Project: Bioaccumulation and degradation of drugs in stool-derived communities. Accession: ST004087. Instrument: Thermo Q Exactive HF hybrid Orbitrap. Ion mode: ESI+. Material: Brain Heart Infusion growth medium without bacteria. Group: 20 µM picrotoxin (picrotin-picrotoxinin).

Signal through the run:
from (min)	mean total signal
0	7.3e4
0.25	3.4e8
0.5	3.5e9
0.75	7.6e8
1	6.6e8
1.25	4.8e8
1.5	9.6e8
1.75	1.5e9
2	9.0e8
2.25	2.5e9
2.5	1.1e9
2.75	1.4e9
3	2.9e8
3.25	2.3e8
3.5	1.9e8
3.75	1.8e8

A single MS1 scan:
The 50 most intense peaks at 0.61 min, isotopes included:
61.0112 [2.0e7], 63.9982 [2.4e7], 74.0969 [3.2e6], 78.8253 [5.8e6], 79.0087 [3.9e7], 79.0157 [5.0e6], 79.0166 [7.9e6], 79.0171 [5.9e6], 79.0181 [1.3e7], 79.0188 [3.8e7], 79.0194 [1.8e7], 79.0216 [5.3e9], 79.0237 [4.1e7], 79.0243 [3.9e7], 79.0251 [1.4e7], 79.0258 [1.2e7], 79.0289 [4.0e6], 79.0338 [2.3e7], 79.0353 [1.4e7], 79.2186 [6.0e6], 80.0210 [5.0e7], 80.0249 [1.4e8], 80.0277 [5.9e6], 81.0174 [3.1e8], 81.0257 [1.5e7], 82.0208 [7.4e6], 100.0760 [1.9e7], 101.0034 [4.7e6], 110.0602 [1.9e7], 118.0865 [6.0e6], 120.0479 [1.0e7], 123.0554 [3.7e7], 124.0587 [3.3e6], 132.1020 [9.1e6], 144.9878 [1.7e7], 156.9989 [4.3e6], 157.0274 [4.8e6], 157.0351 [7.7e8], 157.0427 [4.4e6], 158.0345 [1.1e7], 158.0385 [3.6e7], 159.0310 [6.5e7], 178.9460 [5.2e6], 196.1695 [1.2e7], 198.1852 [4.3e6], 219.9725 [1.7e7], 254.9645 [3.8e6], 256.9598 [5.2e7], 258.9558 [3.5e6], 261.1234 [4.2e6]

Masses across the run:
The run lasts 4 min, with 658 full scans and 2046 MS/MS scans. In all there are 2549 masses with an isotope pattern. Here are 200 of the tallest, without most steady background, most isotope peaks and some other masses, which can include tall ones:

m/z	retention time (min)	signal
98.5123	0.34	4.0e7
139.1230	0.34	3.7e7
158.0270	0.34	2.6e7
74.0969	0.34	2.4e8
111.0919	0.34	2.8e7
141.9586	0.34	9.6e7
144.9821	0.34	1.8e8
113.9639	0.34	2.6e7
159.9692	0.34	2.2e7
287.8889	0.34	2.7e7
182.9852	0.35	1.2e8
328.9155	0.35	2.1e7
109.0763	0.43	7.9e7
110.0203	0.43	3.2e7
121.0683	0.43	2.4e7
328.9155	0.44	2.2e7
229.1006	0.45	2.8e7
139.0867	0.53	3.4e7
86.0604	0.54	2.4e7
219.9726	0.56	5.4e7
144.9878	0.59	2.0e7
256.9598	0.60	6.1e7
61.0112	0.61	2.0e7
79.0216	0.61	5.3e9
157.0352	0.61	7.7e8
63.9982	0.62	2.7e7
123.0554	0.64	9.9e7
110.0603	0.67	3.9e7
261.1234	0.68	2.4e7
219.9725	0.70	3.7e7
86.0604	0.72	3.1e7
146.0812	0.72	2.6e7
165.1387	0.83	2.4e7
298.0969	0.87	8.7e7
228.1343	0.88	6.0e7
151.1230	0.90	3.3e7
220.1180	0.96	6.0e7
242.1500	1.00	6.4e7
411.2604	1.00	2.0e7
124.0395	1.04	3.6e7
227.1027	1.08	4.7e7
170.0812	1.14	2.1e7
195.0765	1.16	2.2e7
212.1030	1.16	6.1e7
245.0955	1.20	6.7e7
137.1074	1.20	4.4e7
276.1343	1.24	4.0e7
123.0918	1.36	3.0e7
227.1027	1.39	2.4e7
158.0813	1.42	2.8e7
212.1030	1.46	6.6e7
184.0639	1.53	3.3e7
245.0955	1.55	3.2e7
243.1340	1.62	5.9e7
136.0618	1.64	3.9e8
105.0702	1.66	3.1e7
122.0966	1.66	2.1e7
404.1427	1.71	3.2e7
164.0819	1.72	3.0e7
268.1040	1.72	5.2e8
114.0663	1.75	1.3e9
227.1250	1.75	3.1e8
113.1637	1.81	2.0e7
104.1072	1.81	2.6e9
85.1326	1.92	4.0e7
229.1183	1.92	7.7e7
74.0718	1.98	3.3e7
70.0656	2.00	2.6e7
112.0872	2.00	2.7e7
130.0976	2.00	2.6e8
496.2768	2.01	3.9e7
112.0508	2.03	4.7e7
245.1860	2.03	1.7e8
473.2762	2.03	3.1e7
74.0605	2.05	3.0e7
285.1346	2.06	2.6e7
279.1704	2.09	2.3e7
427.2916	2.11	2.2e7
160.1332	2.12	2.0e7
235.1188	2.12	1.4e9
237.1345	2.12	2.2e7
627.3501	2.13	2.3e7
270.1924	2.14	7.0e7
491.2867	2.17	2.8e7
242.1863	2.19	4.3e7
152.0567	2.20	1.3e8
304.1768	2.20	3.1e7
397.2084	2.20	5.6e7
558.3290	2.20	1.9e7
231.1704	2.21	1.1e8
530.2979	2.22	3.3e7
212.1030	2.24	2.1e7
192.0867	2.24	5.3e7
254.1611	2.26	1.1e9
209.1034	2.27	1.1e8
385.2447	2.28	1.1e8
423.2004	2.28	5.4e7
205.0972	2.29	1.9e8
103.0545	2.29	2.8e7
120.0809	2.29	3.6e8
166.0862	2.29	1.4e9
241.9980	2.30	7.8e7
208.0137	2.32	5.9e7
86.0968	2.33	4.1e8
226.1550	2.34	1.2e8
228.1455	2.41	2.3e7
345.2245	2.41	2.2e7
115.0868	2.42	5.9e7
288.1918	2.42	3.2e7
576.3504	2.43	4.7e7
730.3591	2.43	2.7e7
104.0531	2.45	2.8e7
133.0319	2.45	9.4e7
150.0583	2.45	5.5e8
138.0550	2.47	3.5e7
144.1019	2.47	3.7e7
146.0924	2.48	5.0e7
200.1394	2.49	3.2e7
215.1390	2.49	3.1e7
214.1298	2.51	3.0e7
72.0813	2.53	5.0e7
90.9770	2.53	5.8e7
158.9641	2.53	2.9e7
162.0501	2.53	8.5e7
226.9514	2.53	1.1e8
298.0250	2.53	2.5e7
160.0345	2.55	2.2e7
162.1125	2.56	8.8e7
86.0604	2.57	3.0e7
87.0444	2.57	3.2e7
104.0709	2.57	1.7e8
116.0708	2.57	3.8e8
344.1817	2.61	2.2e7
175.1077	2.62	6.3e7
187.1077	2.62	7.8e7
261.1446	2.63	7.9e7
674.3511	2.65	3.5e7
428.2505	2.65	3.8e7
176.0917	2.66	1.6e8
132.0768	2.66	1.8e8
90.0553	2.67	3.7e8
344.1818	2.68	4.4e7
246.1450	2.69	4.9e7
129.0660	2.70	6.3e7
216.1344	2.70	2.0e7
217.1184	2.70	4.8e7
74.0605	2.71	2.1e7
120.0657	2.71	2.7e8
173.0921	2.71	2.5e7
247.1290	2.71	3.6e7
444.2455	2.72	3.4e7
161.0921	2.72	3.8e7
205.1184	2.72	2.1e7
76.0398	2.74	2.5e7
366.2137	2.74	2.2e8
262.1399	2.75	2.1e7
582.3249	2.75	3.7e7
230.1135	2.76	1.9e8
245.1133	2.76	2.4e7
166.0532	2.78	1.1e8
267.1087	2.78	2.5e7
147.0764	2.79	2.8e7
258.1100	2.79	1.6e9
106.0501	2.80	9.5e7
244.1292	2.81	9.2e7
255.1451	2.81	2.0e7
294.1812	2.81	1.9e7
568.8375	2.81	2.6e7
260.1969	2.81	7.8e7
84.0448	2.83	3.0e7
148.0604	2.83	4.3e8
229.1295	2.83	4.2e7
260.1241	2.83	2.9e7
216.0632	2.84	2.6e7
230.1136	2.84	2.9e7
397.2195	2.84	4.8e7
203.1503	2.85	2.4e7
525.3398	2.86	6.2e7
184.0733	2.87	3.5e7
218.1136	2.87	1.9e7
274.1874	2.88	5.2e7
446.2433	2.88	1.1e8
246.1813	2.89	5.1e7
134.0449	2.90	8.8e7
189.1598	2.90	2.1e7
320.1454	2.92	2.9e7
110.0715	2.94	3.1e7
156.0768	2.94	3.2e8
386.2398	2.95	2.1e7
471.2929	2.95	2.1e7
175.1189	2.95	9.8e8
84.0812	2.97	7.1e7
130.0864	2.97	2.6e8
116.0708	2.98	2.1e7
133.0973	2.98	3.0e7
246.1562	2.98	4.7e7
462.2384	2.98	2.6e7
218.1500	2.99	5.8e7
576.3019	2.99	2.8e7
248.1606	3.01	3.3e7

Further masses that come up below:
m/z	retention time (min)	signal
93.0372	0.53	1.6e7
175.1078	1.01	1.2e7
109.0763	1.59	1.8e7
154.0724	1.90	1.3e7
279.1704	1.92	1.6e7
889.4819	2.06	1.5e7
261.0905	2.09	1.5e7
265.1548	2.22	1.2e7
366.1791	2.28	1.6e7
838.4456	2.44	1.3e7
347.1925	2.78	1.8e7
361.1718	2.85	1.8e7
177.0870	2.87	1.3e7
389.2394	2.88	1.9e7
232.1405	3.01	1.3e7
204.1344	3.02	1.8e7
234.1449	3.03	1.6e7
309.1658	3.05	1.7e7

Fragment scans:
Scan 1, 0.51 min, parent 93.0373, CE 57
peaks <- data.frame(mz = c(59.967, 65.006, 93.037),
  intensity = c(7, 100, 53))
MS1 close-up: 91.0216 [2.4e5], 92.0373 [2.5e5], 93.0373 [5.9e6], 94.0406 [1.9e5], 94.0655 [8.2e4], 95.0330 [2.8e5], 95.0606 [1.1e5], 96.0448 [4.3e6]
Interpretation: Tentatively 1-methylsulfinylethane, CCS(C)=O (C3H8OS, [M+H]+). (p = 0.51).
Assigned peaks: 65.006 CH5OS+ (loss of C2H4) | 93.037 precursor
Candidates for C3H8OS [M+H]+, with the chance of each: 1-methylsulfinylethane, CCS(C)=O, p=51% | other, p=49%

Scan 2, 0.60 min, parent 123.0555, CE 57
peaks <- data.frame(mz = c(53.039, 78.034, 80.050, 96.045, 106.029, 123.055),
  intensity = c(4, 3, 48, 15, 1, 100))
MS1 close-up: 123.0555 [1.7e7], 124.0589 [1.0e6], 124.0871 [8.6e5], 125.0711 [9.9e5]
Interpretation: [M+H]+ of Nicotinamide (C6H6N2O); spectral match. NC(=O)c1cccnc1 A positional isomer or stereoisomer could give the same spectrum. Belongs to Organoheterocyclic compounds / Pyridines and derivatives.
Assigned peaks: 53.039 C4H5+ (loss of C2H2N2O) | 78.034 C5H4N+ (loss of CH3NO) | 80.050 C5H6N+ (loss of HNCO) | 96.045 C5H6NO+ (loss of HCN) | 106.029 C6H4NO+ (loss of NH3) | 123.055 precursor

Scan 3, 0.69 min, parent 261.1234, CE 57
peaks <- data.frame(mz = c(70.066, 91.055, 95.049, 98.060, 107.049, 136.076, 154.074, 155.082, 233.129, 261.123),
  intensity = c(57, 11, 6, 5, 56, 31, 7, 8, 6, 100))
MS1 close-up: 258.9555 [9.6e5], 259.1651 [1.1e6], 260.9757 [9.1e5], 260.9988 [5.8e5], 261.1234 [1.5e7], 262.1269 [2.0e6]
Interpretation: Neutral formula C14H16N2O3 ([M+H]+); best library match cyclo(tyrosyl-prolyl), SMILES O=C1C(Cc2ccc(O)cc2)N=C(O)C2CCCN12. Stereochemistry is not determined. Belongs to Organic acids and derivatives > Carboxylic acids and derivatives.
Assigned peaks: 70.066 C4H8N+ pyrrolinium (proline/pyrrolidine immonium) | 91.055 C7H7+ benzyl/tropylium | 95.049 C6H7O+ from *c1ccc(O)cc1 | 98.060 C5H8NO+ (loss of C9H9NO2) | 107.049 C7H7O+ hydroxybenzyl | 136.076 C8H10NO+ tyrosine immonium | 154.074 C7H10N2O2+• | 155.082 C7H11N2O2+ from *C1N=C(O)C2CCCN2C1=O | 233.129 C13H17N2O2+ (loss of CO) | 261.123 precursor

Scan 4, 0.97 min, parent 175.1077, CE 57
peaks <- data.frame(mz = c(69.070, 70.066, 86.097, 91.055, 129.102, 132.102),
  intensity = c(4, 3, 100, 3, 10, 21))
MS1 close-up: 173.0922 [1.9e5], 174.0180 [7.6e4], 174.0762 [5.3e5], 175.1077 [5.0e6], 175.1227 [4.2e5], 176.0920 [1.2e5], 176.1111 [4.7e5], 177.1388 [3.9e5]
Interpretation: [M+H]+ of C7H14N2O3; a weak lead is 2-(carbamoylamino)-3-methylpentanoic acid, CCC(C)C(NC(N)=O)C(=O)O or something close to it. (p = 0.51). Class: Carboxylic acids and derivatives.
Assigned peaks: 69.070 C5H9+ (loss of C2H6N2O3) | 86.097 C5H12N+ (loss of C2H3NO3) | 129.102 C6H13N2O+ (loss of CH2O2) | 132.102 C6H14NO2+ (loss of HNCO)
Candidates for C7H14N2O3 [M+H]+, with the chance of each: 2-(carbamoylamino)-3-methylpentanoic acid, CCC(C)C(NC(N)=O)C(=O)O, p=40% | CC(C)CC(NC(N)=O)C(=O)O, p=4% | other, p=56%

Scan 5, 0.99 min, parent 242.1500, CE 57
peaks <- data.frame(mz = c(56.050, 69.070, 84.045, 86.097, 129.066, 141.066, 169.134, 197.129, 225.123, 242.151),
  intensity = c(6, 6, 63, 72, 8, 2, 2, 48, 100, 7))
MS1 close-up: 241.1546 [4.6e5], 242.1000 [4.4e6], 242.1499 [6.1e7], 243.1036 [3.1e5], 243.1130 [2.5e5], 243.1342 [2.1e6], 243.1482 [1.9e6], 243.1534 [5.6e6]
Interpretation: [M+H]+ of C11H19N3O3; a weak lead is CC(C)CC1NC(=O)C(CCC(N)=O)NC1=O or something close to it. (p = 0.64). Class: Carboxylic acids and derivatives.
Assigned peaks: 56.050 C3H6N+ (loss of C8H14N2O3) | 69.070 C5H9+ (loss of C6H11N3O3) | 84.045 C4H6NO+ (loss of C7H14N2O2) | 86.097 C5H12N+ (loss of C6H8N2O3) | 129.066 C5H9N2O2+ (loss of C6H11NO) | 197.129 C10H17N2O2+ (loss of CH3NO) | 225.123 C11H17N2O3+ (loss of NH3) | 242.151 precursor

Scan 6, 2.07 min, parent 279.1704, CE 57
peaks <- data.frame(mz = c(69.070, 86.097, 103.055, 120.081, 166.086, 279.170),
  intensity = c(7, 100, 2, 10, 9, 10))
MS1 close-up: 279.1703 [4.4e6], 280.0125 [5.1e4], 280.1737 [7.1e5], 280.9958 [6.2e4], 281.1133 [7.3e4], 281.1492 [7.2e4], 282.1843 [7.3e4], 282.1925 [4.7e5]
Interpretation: [M+H]+ of C15H22N2O3; a weak lead is H-Leu-Phe-OH, CC(C)CC(N)C(=O)NC(Cc1ccccc1)C(=O)O or something close to it. (p = 0.52). Class: Carboxylic acids and derivatives.
Assigned peaks: 69.070 C5H9+ | 86.097 C5H12N+ (loss of C10H11NO3) | 120.081 C8H10N+ (loss of C7H13NO3) | 166.086 C9H12NO2+ (loss of C6H11NO) | 279.170 precursor

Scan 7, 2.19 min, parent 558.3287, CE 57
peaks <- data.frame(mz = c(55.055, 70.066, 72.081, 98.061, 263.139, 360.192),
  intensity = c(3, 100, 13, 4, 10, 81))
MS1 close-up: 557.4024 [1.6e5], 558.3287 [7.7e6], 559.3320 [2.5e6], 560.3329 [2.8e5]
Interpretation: [M+H]+ of C29H43N5O6; probably CC(C)C(N)C(=O)NC(C(=O)N1CCCC1C(=O)N1CCCC1C(=O)NC(Cc1ccccc1)C(=O)O)C(C)C or a near isomer. (p = 0.77). Class: Polypeptides.
Assigned peaks: 70.066 C4H8N+ | 72.081 C4H10N+ | 98.061 C5H8NO+ | 263.139 C14H19N2O3+ | 360.192 C19H26N3O4+ (loss of C10H18N2O2)

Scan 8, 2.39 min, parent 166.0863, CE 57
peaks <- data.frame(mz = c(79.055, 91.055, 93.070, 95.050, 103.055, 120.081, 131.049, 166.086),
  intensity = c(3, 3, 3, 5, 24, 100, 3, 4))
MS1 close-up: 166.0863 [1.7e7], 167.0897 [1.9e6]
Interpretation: [M+H]+ of Phenylalanine (C9H11NO2); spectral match. C(N)(Cc1ccccc1)C(=O)O. Compound class: Organic acids and derivatives > Carboxylic acids and derivatives.
Assigned peaks: 79.055 C6H7+ (loss of C3H5NO2) | 91.055 C7H7+ (loss of C2H5NO2) | 93.070 C7H9+ (loss of C2H3NO2) | 95.050 C6H7O+ (loss of C3H5NO) | 103.055 C8H7+ (loss of CH5NO2) | 120.081 C8H10N+ (loss of CH2O2) | 166.086 precursor

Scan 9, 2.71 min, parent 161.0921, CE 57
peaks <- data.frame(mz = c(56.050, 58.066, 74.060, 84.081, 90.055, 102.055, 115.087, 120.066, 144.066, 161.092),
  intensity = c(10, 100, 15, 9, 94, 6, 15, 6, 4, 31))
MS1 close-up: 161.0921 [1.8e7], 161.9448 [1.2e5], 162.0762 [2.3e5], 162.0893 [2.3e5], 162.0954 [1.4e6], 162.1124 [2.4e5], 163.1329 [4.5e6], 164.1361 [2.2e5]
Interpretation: [M+H]+ of C6H12N2O3; probably alanyl-L-alanine, CC(N)C(=O)NC(C)C(=O)O or a near isomer. (p = 0.71). Class: Carboxylic acids and derivatives.
Assigned peaks: 56.050 C3H6N+ (loss of C3H7NO3) | 58.066 C3H8N+ (loss of C3H5NO3) | 74.060 C3H8NO+ (loss of C3H5NO2) | 84.081 C5H10N+ (loss of CH3NO3) | 90.055 C3H8NO2+ (loss of C3H5NO) | 102.055 C4H8NO2+ (loss of C2H5NO) | 115.087 C5H11N2O+ (loss of CH2O2) | 120.066 C4H10NO3+ (loss of C2H3N) | 144.066 C6H10NO3+ (loss of NH3) | 161.092 precursor

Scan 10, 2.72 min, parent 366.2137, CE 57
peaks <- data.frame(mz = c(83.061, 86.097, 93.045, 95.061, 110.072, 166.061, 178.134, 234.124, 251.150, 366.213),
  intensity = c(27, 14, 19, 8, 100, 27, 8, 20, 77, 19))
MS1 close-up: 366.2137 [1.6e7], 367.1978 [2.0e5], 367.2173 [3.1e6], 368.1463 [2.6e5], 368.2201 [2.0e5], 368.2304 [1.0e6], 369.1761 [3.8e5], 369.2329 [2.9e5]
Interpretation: [M+H]+ of C17H27N5O4; a weak lead is CC(C)CC(N)C(=O)NC(Cc1cnc[nH]1)C(=O)N1CCCC1C(=O)O or something close to it. (p = 0.52).
Assigned peaks: 83.061 C4H7N2+ | 86.097 C5H12N+ | 93.045 C5H5N2+ | 95.061 C5H7N2+ | 110.072 C5H8N3+ | 166.061 C7H8N3O2+ | 178.134 C10H16N3+ (loss of C7H12N2O4) | 234.124 C12H16N3O2+ (loss of C5H12N2O2) | 251.150 C12H19N4O2+ (loss of C5H9NO2) | 366.213 precursor
Candidates for C17H27N5O4 [M+H]+, with the chance of each: CC(C)CC(N)C(=O)NC(Cc1cnc[nH]1)C(=O)N1CCCC1C(=O)O, p=39% | CCC(C)C(N)C(=O)NC(Cc1cnc[nH]1)C(=O)N1CCCC1C(=O)O, p=17% | other, p=44%

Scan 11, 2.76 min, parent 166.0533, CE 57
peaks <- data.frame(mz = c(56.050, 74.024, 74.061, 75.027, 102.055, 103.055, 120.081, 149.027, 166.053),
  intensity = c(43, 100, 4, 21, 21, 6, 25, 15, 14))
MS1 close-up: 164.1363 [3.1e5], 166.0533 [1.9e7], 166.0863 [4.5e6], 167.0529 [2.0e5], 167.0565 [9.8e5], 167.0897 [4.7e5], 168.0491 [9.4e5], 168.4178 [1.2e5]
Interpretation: [M+H]+ of Methionine sulfoxide (C5H11NO3S); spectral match. CS(=O)CCC(N)C(=O)O. Compound class: Organic acids and derivatives / Carboxylic acids and derivatives.
Assigned peaks: 56.050 C3H6N+ (loss of C2H6O3S) | 74.024 C2H4NO2+ (loss of C3H8OS) | 74.061 C3H8NO+ (loss of C2H4O2S) | 102.055 C4H8NO2+ from *CCC(N)C(=O)O | 149.027 C5H9O3S+ (loss of NH3) | 166.053 precursor

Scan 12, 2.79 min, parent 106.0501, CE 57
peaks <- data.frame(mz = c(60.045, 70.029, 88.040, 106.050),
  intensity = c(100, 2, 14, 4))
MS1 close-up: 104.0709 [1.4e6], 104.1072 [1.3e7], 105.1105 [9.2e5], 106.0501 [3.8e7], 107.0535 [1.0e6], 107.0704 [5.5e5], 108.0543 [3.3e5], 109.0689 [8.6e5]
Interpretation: SERINE, NC(CO)C(=O)O; C3H7NO3, [M+H]+. No standard was run. (p = 0.92). Class: Carboxylic acids and derivatives.
Assigned peaks: 60.045 C2H6NO+ (loss of CH2O2) | 88.040 C3H6NO2+ (loss of H2O) | 106.050 precursor
Candidates for C3H7NO3 [M+H]+, with the chance of each: SERINE, NC(CO)C(=O)O, p=92% | other, p=8%

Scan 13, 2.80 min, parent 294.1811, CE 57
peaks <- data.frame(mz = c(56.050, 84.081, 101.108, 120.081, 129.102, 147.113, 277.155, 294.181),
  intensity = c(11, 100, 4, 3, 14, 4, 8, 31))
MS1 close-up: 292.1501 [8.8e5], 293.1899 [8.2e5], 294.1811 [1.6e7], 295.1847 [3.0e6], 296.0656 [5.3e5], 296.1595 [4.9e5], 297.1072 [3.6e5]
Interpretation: [M+H]+ of C15H23N3O3; a weak lead is Lysylphenylalanine, NCCCCC(N)C(=O)NC(Cc1ccccc1)C(=O)O or something close to it. (p = 0.59). Class: Carboxylic acids and derivatives.
Assigned peaks: 56.050 C3H6N+ | 84.081 C5H10N+ | 129.102 C6H13N2O+ (loss of C9H11NO2) | 277.155 C15H21N2O3+ (loss of NH3) | 294.181 precursor

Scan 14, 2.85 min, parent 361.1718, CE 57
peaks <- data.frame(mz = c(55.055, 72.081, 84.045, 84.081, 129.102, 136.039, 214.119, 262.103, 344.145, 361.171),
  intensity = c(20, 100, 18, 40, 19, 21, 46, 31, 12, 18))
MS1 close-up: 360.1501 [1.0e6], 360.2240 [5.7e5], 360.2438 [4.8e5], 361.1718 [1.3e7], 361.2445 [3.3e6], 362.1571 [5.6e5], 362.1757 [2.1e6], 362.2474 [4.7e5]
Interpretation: [M+H]+ of C14H24N4O7; a weak lead is Val-Asn-Glu, CC(C)C(N)C(=O)NC(CC(N)=O)C(=O)NC(CCC(=O)O)C(=O)O or something close to it. (p = 0.59).
Assigned peaks: 55.055 C4H7+ | 72.081 C4H10N+ | 84.045 C4H6NO+ | 84.081 C5H10N+ | 129.102 C6H13N2O+ | 136.039 C7H6NO2+ | 214.119 C9H16N3O3+ (loss of C5H9NO4) | 262.103 C9H16N3O6+ (loss of C5H9NO) | 361.171 precursor

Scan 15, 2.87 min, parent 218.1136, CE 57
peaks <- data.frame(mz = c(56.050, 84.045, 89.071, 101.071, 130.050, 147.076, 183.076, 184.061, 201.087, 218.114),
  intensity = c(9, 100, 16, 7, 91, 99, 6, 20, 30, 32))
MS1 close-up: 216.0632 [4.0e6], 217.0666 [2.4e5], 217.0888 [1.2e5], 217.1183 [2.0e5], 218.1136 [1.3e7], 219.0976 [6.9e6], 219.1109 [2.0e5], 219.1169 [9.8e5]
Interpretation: [M+H]+ of C8H15N3O4; a weak lead is Alanyl-l-glutamine, CC(N)C(=O)NC(CCC(N)=O)C(=O)O or something close to it. (p = 0.66). Class: Carboxylic acids and derivatives.
Assigned peaks: 56.050 C3H6N+ (loss of C5H10N2O4) | 84.045 C4H6NO+ (loss of C4H10N2O3) | 89.071 C3H9N2O+ (loss of C5H7NO3) | 101.071 C4H9N2O+ (loss of C4H7NO3) | 130.050 C5H8NO3+ (loss of C3H8N2O) | 147.076 C5H11N2O3+ (loss of C3H5NO) | 183.076 C8H11N2O3+ (loss of H2O + NH3) | 201.087 C8H13N2O4+ (loss of NH3) | 218.114 precursor

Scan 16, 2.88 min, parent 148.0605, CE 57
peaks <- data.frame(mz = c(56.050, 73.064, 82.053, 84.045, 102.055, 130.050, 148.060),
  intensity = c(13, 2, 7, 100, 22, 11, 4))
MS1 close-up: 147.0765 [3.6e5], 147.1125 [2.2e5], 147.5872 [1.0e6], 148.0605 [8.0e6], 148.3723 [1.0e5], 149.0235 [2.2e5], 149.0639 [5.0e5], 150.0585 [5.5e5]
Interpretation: [M+H]+, C5H9NO4, NC(CCC(=O)O)C(=O)O, glutamic acid [level 2]. Belongs to Carboxylic acids and derivatives.
Assigned peaks: 56.050 C3H6N+ (loss of C2H4O4) | 84.045 C4H6NO+ (loss of CH2O2 + H2O) | 102.055 C4H8NO2+ (loss of CH2O2) | 130.050 C5H8NO3+ (loss of H2O) | 148.060 precursor

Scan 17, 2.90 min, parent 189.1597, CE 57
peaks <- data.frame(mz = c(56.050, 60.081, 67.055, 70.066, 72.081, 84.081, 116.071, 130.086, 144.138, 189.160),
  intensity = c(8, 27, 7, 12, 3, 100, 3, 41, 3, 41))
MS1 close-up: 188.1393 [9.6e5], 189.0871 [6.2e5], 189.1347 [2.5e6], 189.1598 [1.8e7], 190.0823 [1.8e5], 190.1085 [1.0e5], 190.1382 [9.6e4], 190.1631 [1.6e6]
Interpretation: [M+H]+ of Nepsilon,nepsilon,nepsilon-trimethyllysine (C9H20N2O2); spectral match. C[N+](C)(C)CCCCC(N)C(=O)[O-]. Compound class: Carboxylic acids and derivatives.
Assigned peaks: 56.050 C3H6N+ (loss of C6H15NO2) | 60.081 C3H10N+ protonated trimethylamine | 67.055 C5H7+ | 84.081 C5H10N+ (loss of C4H11NO2) | 130.086 C6H12NO2+ (loss of C3H9N) | 144.138 C8H18NO+ (loss of CH3NO) | 189.160 precursor

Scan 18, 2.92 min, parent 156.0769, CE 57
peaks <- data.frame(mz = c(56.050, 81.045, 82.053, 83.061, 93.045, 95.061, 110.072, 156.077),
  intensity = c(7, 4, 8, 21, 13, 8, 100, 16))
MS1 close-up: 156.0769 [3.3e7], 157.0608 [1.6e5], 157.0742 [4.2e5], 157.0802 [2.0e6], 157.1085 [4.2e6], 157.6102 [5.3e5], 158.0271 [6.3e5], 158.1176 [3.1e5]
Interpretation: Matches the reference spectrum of histidine. Formula C6H9N3O2, ion [M+H]+, structure NC(Cc1cnc[nH]1)C(=O)O. Belongs to Organic acids and derivatives / Carboxylic acids and derivatives.
Assigned peaks: 56.050 C3H6N+ (loss of C3H4N2O2) | 81.045 C4H5N2+ from *Cc1cnc[nH]1 | 83.061 C4H7N2+ from *Cc1cnc[nH]1 | 93.045 C5H5N2+ (loss of CH5NO2) | 95.061 C5H7N2+ (loss of CH3NO2) | 110.072 C5H8N3+ histidine immonium | 156.077 precursor

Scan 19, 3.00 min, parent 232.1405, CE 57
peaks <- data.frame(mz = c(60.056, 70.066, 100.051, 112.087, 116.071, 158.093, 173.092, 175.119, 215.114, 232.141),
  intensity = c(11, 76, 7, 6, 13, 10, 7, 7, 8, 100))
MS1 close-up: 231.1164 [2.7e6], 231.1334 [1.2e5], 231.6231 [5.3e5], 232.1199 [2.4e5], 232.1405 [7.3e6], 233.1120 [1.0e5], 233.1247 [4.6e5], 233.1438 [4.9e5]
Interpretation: [M+H]+ of C8H17N5O3; a weak lead is Gly-Arg, N=C(N)NCCCC(NC(=O)CN)C(=O)O or something close to it. (p = 0.66). Class: Carboxylic acids and derivatives.
Assigned peaks: 70.066 C4H8N+ (loss of C4H10N4O3) | 100.051 C3H6N3O+ (loss of C5H12N2O2) | 112.087 C5H10N3+ (loss of C3H8N2O3) | 116.071 C5H10NO2+ (loss of C3H8N4O) | 158.093 C6H12N3O2+ (loss of C2H6N2O) | 173.092 C7H13N2O3+ (loss of CH5N3) | 175.119 C6H15N4O2+ (loss of C2H3NO) | 215.114 C8H15N4O3+ (loss of NH3) | 232.141 precursor

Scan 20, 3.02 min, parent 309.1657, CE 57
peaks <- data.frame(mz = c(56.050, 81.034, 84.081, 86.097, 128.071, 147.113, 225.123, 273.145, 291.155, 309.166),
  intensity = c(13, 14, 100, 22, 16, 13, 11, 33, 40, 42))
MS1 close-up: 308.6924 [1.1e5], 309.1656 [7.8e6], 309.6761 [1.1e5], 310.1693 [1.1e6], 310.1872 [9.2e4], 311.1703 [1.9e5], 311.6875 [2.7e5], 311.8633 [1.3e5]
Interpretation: Level 3: C12H24N2O7 | [M+H]+ | fructosyl-lysine or isomer | NC(CCCCNCC(=O)C(O)C(O)C(O)CO)C(=O)O. Compound class: Organic acids and derivatives / Carboxylic acids and derivatives.
Assigned peaks: 56.050 C3H6N+ | 81.034 C5H5O+ | 84.081 C5H10N+ | 128.071 C6H10NO2+ (loss of C6H15NO5) | 147.113 C6H15N2O2+ (loss of C6H10O5) | 225.123 C11H17N2O3+ | 273.145 C12H21N2O5+ (loss of 2 H2O) | 291.155 C12H23N2O6+ (loss of H2O) | 309.166 precursor

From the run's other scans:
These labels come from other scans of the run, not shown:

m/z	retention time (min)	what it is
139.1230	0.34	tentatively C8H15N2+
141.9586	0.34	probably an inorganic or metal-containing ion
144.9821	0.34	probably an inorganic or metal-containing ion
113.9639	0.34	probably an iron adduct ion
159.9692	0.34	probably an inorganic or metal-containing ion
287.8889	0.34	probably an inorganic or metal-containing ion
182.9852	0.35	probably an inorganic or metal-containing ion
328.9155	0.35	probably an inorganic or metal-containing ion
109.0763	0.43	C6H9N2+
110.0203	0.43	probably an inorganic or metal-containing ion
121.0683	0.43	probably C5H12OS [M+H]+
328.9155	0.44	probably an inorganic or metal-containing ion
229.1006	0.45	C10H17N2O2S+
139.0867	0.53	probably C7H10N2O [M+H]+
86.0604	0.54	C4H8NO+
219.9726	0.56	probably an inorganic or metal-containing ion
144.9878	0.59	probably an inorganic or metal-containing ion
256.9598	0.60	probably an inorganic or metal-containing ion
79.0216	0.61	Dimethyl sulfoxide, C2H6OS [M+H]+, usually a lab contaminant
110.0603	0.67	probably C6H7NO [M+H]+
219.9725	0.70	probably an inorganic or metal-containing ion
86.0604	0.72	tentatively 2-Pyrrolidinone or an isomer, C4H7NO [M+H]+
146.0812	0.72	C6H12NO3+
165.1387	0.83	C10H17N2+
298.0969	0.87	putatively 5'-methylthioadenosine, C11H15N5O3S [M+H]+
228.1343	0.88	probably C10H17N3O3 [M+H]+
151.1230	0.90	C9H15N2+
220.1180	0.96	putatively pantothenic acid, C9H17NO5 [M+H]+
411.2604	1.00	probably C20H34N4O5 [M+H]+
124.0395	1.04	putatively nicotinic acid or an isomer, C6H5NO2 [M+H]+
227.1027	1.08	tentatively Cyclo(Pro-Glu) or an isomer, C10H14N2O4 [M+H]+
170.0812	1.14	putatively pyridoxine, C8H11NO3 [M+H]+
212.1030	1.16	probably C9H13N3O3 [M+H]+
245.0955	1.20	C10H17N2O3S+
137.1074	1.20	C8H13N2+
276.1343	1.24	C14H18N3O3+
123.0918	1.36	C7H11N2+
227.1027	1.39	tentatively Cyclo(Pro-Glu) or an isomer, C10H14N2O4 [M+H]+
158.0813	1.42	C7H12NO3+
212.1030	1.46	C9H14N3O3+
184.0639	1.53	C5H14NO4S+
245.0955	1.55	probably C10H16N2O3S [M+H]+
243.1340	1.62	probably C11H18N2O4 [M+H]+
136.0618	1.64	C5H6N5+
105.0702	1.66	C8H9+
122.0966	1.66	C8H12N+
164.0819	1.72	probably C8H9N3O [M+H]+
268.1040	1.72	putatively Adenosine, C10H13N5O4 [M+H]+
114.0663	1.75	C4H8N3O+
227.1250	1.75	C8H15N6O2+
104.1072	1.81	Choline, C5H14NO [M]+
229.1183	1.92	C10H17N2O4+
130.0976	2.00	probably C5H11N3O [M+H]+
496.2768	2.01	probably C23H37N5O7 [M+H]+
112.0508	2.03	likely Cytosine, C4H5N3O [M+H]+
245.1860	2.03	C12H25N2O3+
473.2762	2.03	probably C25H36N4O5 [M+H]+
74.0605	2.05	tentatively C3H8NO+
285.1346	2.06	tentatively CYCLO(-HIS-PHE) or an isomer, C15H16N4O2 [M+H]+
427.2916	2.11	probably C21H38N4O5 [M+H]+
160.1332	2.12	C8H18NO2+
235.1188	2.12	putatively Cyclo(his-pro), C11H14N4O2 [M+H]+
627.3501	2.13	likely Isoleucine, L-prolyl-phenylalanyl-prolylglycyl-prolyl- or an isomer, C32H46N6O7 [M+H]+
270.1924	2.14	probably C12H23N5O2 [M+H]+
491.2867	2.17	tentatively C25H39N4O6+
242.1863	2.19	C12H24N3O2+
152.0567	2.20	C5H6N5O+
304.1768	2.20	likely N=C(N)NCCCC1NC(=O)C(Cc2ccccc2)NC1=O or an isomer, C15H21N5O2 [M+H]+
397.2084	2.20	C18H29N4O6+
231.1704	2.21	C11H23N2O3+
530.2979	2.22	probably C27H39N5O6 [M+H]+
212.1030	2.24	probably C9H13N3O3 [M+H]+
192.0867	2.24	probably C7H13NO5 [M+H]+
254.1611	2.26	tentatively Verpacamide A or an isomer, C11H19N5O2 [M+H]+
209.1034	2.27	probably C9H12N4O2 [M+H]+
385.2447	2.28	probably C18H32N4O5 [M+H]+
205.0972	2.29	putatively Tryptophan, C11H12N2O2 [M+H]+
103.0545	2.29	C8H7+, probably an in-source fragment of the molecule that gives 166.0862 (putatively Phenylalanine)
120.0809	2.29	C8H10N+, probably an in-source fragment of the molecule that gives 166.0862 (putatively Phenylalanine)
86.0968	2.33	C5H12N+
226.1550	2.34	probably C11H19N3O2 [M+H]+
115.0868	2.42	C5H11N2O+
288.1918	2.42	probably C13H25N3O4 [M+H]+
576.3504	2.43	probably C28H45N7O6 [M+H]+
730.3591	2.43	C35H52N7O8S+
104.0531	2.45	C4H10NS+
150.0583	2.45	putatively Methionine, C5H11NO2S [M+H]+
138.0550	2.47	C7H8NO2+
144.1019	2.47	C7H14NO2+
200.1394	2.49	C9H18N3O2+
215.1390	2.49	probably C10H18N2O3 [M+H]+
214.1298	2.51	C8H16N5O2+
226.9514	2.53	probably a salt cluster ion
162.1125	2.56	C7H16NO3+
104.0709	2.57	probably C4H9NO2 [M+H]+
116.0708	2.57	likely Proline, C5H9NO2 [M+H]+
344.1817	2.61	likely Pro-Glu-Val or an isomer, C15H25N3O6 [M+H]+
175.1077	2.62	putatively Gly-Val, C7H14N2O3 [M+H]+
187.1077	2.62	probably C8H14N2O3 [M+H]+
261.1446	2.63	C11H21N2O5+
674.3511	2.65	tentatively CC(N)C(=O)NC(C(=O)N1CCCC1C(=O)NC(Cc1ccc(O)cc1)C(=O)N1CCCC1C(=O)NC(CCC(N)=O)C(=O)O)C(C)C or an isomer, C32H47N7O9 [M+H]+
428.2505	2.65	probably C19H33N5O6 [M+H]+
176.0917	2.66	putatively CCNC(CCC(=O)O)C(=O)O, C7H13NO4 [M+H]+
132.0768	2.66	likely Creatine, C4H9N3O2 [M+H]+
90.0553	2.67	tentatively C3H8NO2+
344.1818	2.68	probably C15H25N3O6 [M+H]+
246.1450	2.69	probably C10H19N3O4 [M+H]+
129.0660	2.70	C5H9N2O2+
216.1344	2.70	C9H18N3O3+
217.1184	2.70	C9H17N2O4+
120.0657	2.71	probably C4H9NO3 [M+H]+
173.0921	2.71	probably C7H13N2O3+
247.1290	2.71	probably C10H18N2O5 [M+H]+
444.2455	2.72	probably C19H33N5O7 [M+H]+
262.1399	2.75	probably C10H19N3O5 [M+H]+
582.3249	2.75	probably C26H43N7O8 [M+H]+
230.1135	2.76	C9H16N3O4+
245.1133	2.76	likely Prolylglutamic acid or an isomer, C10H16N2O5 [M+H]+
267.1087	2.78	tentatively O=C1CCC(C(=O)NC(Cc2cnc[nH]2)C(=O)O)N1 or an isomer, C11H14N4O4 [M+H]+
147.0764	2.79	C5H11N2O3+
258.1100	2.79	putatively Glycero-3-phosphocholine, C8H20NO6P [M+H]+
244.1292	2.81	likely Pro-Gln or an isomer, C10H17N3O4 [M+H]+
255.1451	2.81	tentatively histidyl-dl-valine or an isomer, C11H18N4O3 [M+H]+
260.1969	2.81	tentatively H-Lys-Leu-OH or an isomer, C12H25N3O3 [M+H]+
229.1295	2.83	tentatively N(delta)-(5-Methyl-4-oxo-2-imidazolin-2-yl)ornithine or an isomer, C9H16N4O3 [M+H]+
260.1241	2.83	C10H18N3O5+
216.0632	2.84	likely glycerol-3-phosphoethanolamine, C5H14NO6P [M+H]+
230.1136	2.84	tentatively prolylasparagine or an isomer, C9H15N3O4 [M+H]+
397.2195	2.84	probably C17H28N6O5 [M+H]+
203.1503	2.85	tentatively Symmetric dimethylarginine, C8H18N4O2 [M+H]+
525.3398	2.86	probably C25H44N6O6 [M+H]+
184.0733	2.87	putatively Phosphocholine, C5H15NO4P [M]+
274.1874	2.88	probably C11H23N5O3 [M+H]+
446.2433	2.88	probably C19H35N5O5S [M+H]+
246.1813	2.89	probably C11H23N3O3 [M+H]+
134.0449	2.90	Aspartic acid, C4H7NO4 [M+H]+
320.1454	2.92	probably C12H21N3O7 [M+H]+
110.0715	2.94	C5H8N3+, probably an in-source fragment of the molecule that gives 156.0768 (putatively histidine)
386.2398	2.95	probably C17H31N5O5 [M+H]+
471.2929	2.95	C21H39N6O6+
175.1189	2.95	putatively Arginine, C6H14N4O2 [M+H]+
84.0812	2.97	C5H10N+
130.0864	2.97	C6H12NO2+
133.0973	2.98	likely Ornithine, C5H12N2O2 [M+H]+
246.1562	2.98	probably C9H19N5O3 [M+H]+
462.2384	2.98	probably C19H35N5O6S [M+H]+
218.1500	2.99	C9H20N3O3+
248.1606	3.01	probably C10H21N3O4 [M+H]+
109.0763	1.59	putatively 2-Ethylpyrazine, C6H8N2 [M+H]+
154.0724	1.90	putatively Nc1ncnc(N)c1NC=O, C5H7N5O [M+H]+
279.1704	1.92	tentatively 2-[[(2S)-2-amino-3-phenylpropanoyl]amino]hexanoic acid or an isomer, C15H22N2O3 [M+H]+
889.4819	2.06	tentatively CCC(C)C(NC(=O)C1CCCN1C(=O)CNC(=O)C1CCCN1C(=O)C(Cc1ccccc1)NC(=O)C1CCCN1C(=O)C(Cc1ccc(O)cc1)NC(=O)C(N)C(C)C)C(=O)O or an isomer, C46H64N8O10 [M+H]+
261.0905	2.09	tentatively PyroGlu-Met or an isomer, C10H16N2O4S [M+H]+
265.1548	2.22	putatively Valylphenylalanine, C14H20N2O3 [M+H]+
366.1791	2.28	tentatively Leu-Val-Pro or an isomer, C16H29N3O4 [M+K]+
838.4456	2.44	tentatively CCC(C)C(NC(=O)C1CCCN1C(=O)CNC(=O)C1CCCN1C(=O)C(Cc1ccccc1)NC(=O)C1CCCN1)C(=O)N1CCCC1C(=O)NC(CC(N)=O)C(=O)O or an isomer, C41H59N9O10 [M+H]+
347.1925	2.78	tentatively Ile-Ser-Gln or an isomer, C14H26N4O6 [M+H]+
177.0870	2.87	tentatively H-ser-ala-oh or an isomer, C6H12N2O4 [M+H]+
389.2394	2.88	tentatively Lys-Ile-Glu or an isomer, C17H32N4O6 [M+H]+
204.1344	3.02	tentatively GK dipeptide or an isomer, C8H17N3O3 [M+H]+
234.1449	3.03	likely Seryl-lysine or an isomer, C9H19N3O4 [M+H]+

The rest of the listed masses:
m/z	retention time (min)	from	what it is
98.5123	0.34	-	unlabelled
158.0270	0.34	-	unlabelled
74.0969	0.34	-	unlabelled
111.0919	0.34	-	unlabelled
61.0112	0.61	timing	probably [M+H-H2O]+ of the molecule that gives 79.0216 (Dimethyl sulfoxide), usually a lab contaminant
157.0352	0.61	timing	probably [2M+H]+ of the molecule that gives 79.0216 (Dimethyl sulfoxide), usually a lab contaminant
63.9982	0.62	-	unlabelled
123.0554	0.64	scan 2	putatively Nicotinamide, C6H6N2O [M+H]+
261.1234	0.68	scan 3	putatively cyclo(tyrosyl-prolyl), C14H16N2O3 [M+H]+
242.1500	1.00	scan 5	tentatively CC(C)CC1NC(=O)C(CCC(N)=O)NC1=O or an isomer, C11H19N3O3 [M+H]+
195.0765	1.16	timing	probably [M+H-NH3]+ of the molecule that gives 212.1030 (C9H13N3O3)
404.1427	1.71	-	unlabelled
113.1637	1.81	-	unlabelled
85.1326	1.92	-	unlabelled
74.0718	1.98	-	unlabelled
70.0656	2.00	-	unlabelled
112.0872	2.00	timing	probably [M+H-H2O]+ of the molecule that gives 130.0976 (C5H11N3O)
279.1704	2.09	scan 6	tentatively H-Leu-Phe-OH or an isomer, C15H22N2O3 [M+H]+
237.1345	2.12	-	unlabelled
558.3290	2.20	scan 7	likely CC(C)C(N)C(=O)NC(C(=O)N1CCCC1C(=O)N1CCCC1C(=O)NC(Cc1ccccc1)C(=O)O)C(C)C or an isomer, C29H43N5O6 [M+H]+
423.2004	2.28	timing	probably [M+K]+ of the molecule that gives 385.2447 (C18H32N4O5)
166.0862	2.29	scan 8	putatively Phenylalanine, C9H11NO2 [M+H]+
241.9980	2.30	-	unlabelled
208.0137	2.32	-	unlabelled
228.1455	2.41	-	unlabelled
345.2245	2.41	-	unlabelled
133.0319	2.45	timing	probably [M+H-NH3]+ of the molecule that gives 150.0583 (putatively Methionine)
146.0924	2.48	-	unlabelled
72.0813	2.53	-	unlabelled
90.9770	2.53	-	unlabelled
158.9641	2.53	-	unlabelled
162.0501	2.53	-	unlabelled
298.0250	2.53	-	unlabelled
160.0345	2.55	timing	probably [M+2Na-H]+ of the molecule that gives 116.0708 (likely Proline)
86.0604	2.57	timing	probably [M+H-H2O]+ of the molecule that gives 104.0709 (C4H9NO2)
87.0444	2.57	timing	probably [M+H-NH3]+ of the molecule that gives 104.0709 (C4H9NO2)
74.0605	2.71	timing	probably an in-source fragment of the molecule that gives 161.0921 (likely alanyl-L-alanine or an isomer)
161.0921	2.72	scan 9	likely alanyl-L-alanine or an isomer, C6H12N2O3 [M+H]+
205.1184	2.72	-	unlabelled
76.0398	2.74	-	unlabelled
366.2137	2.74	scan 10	tentatively CC(C)CC(N)C(=O)NC(Cc1cnc[nH]1)C(=O)N1CCCC1C(=O)O or an isomer, C17H27N5O4 [M+H]+
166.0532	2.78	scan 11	putatively Methionine sulfoxide, C5H11NO3S [M+H]+
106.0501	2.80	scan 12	SERINE, C3H7NO3 [M+H]+
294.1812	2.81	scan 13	tentatively Lysylphenylalanine or an isomer, C15H23N3O3 [M+H]+
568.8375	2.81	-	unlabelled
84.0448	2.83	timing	probably an in-source fragment of the molecule that gives 148.0604 (putatively glutamic acid)
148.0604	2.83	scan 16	putatively glutamic acid, C5H9NO4 [M+H]+
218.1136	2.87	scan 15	tentatively Alanyl-l-glutamine or an isomer, C8H15N3O4 [M+H]+
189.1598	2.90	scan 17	putatively Nepsilon,nepsilon,nepsilon-trimethyllysine, C9H20N2O2 [M+H]+
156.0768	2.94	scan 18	putatively histidine, C6H9N3O2 [M+H]+
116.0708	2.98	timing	probably [M+H-NH3]+ of the molecule that gives 133.0973 (likely Ornithine)
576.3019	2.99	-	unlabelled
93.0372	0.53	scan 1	tentatively 1-methylsulfinylethane, C3H8OS [M+H]+
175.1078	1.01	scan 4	tentatively 2-(carbamoylamino)-3-methylpentanoic acid or an isomer, C7H14N2O3 [M+H]+
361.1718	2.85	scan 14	tentatively Val-Asn-Glu or an isomer, C14H24N4O7 [M+H]+
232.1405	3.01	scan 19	tentatively Gly-Arg or an isomer, C8H17N5O3 [M+H]+
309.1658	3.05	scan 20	tentatively fructosyl-lysine or an isomer, C12H24N2O7 [M+H]+

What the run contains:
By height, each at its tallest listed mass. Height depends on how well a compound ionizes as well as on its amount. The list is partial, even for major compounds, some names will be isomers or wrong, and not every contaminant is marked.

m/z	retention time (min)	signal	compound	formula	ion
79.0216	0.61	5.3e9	Dimethyl sulfoxide, usually a lab contaminant	C2H6OS	[M+H]+
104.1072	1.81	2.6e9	Choline	C5H14NO	[M]+
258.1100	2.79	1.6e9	putatively Glycero-3-phosphocholine	C8H20NO6P	[M+H]+
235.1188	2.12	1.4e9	putatively Cyclo(his-pro)	C11H14N4O2	[M+H]+
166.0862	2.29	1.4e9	putatively Phenylalanine	C9H11NO2	[M+H]+
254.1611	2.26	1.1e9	tentatively Verpacamide A or an isomer	C11H19N5O2	[M+H]+
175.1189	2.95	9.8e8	putatively Arginine	C6H14N4O2	[M+H]+
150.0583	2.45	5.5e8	putatively Methionine	C5H11NO2S	[M+H]+
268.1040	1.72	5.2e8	putatively Adenosine	C10H13N5O4	[M+H]+
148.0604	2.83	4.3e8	putatively glutamic acid	C5H9NO4	[M+H]+
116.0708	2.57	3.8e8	likely Proline	C5H9NO2	[M+H]+
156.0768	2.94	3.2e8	putatively histidine	C6H9N3O2	[M+H]+
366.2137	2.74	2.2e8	tentatively CC(C)CC(N)C(=O)NC(Cc1cnc[nH]1)C(=O)N1CCCC1C(=O)O or an isomer	C17H27N5O4	[M+H]+
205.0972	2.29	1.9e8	putatively Tryptophan	C11H12N2O2	[M+H]+
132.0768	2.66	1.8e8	likely Creatine	C4H9N3O2	[M+H]+
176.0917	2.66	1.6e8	putatively CCNC(CCC(=O)O)C(=O)O	C7H13NO4	[M+H]+
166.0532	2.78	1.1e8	putatively Methionine sulfoxide	C5H11NO3S	[M+H]+
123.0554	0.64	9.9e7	putatively Nicotinamide	C6H6N2O	[M+H]+
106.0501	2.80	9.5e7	SERINE	C3H7NO3	[M+H]+
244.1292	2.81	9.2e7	likely Pro-Gln or an isomer	C10H17N3O4	[M+H]+
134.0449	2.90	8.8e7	Aspartic acid	C4H7NO4	[M+H]+
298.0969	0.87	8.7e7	putatively 5'-methylthioadenosine	C11H15N5O3S	[M+H]+
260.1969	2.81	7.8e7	tentatively H-Lys-Leu-OH or an isomer	C12H25N3O3	[M+H]+
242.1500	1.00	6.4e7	tentatively CC(C)CC1NC(=O)C(CCC(N)=O)NC1=O or an isomer	C11H19N3O3	[M+H]+
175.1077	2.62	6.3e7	putatively Gly-Val	C7H14N2O3	[M+H]+
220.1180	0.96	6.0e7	putatively pantothenic acid	C9H17NO5	[M+H]+
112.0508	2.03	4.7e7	likely Cytosine	C4H5N3O	[M+H]+
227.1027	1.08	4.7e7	tentatively Cyclo(Pro-Glu) or an isomer	C10H14N2O4	[M+H]+
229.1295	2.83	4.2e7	tentatively N(delta)-(5-Methyl-4-oxo-2-imidazolin-2-yl)ornithine or an isomer	C9H16N4O3	[M+H]+
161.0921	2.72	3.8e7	likely alanyl-L-alanine or an isomer	C6H12N2O3	[M+H]+
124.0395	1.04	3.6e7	putatively nicotinic acid or an isomer	C6H5NO2	[M+H]+
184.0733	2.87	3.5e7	putatively Phosphocholine	C5H15NO4P	[M]+
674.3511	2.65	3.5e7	tentatively CC(N)C(=O)NC(C(=O)N1CCCC1C(=O)NC(Cc1ccc(O)cc1)C(=O)N1CCCC1C(=O)NC(CCC(N)=O)C(=O)O)C(C)C or an isomer	C32H47N7O9	[M+H]+
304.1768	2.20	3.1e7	likely N=C(N)NCCCC1NC(=O)C(Cc2ccccc2)NC1=O or an isomer	C15H21N5O2	[M+H]+
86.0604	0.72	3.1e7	tentatively 2-Pyrrolidinone or an isomer	C4H7NO	[M+H]+
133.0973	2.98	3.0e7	likely Ornithine	C5H12N2O2	[M+H]+
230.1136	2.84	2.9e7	tentatively prolylasparagine or an isomer	C9H15N3O4	[M+H]+
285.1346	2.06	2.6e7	tentatively CYCLO(-HIS-PHE) or an isomer	C15H16N4O2	[M+H]+
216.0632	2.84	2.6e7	likely glycerol-3-phosphoethanolamine	C5H14NO6P	[M+H]+
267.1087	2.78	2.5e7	tentatively O=C1CCC(C(=O)NC(Cc2cnc[nH]2)C(=O)O)N1 or an isomer	C11H14N4O4	[M+H]+
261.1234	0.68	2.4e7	putatively cyclo(tyrosyl-prolyl)	C14H16N2O3	[M+H]+
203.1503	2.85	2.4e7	tentatively Symmetric dimethylarginine	C8H18N4O2	[M+H]+
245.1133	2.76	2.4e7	likely Prolylglutamic acid or an isomer	C10H16N2O5	[M+H]+
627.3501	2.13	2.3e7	likely Isoleucine, L-prolyl-phenylalanyl-prolylglycyl-prolyl- or an isomer	C32H46N6O7	[M+H]+
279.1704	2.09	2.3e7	tentatively H-Leu-Phe-OH or an isomer	C15H22N2O3	[M+H]+
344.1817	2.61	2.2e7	likely Pro-Glu-Val or an isomer	C15H25N3O6	[M+H]+
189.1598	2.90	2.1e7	putatively Nepsilon,nepsilon,nepsilon-trimethyllysine	C9H20N2O2	[M+H]+
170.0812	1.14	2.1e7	putatively pyridoxine	C8H11NO3	[M+H]+
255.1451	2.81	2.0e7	tentatively histidyl-dl-valine or an isomer	C11H18N4O3	[M+H]+
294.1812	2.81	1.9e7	tentatively Lysylphenylalanine or an isomer	C15H23N3O3	[M+H]+
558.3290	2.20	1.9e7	likely CC(C)C(N)C(=O)NC(C(=O)N1CCCC1C(=O)N1CCCC1C(=O)NC(Cc1ccccc1)C(=O)O)C(C)C or an isomer	C29H43N5O6	[M+H]+
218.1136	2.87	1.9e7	tentatively Alanyl-l-glutamine or an isomer	C8H15N3O4	[M+H]+
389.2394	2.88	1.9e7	tentatively Lys-Ile-Glu or an isomer	C17H32N4O6	[M+H]+
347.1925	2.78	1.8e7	tentatively Ile-Ser-Gln or an isomer	C14H26N4O6	[M+H]+
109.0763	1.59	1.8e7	putatively 2-Ethylpyrazine	C6H8N2	[M+H]+
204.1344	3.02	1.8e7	tentatively GK dipeptide or an isomer	C8H17N3O3	[M+H]+
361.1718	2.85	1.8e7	tentatively Val-Asn-Glu or an isomer	C14H24N4O7	[M+H]+
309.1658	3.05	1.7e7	tentatively fructosyl-lysine or an isomer	C12H24N2O7	[M+H]+
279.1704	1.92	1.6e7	tentatively 2-[[(2S)-2-amino-3-phenylpropanoyl]amino]hexanoic acid or an isomer	C15H22N2O3	[M+H]+
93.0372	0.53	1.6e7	tentatively 1-methylsulfinylethane	C3H8OS	[M+H]+
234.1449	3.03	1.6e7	likely Seryl-lysine or an isomer	C9H19N3O4	[M+H]+
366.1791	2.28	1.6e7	tentatively Leu-Val-Pro or an isomer	C16H29N3O4	[M+K]+
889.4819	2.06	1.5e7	tentatively CCC(C)C(NC(=O)C1CCCN1C(=O)CNC(=O)C1CCCN1C(=O)C(Cc1ccccc1)NC(=O)C1CCCN1C(=O)C(Cc1ccc(O)cc1)NC(=O)C(N)C(C)C)C(=O)O or an isomer	C46H64N8O10	[M+H]+
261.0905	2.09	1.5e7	tentatively PyroGlu-Met or an isomer	C10H16N2O4S	[M+H]+
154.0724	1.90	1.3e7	putatively Nc1ncnc(N)c1NC=O	C5H7N5O	[M+H]+
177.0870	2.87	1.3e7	tentatively H-ser-ala-oh or an isomer	C6H12N2O4	[M+H]+
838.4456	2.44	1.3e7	tentatively CCC(C)C(NC(=O)C1CCCN1C(=O)CNC(=O)C1CCCN1C(=O)C(Cc1ccccc1)NC(=O)C1CCCN1)C(=O)N1CCCC1C(=O)NC(CC(N)=O)C(=O)O or an isomer	C41H59N9O10	[M+H]+
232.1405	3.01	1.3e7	tentatively Gly-Arg or an isomer	C8H17N5O3	[M+H]+
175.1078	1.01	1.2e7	tentatively 2-(carbamoylamino)-3-methylpentanoic acid or an isomer	C7H14N2O3	[M+H]+
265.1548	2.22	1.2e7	putatively Valylphenylalanine	C14H20N2O3	[M+H]+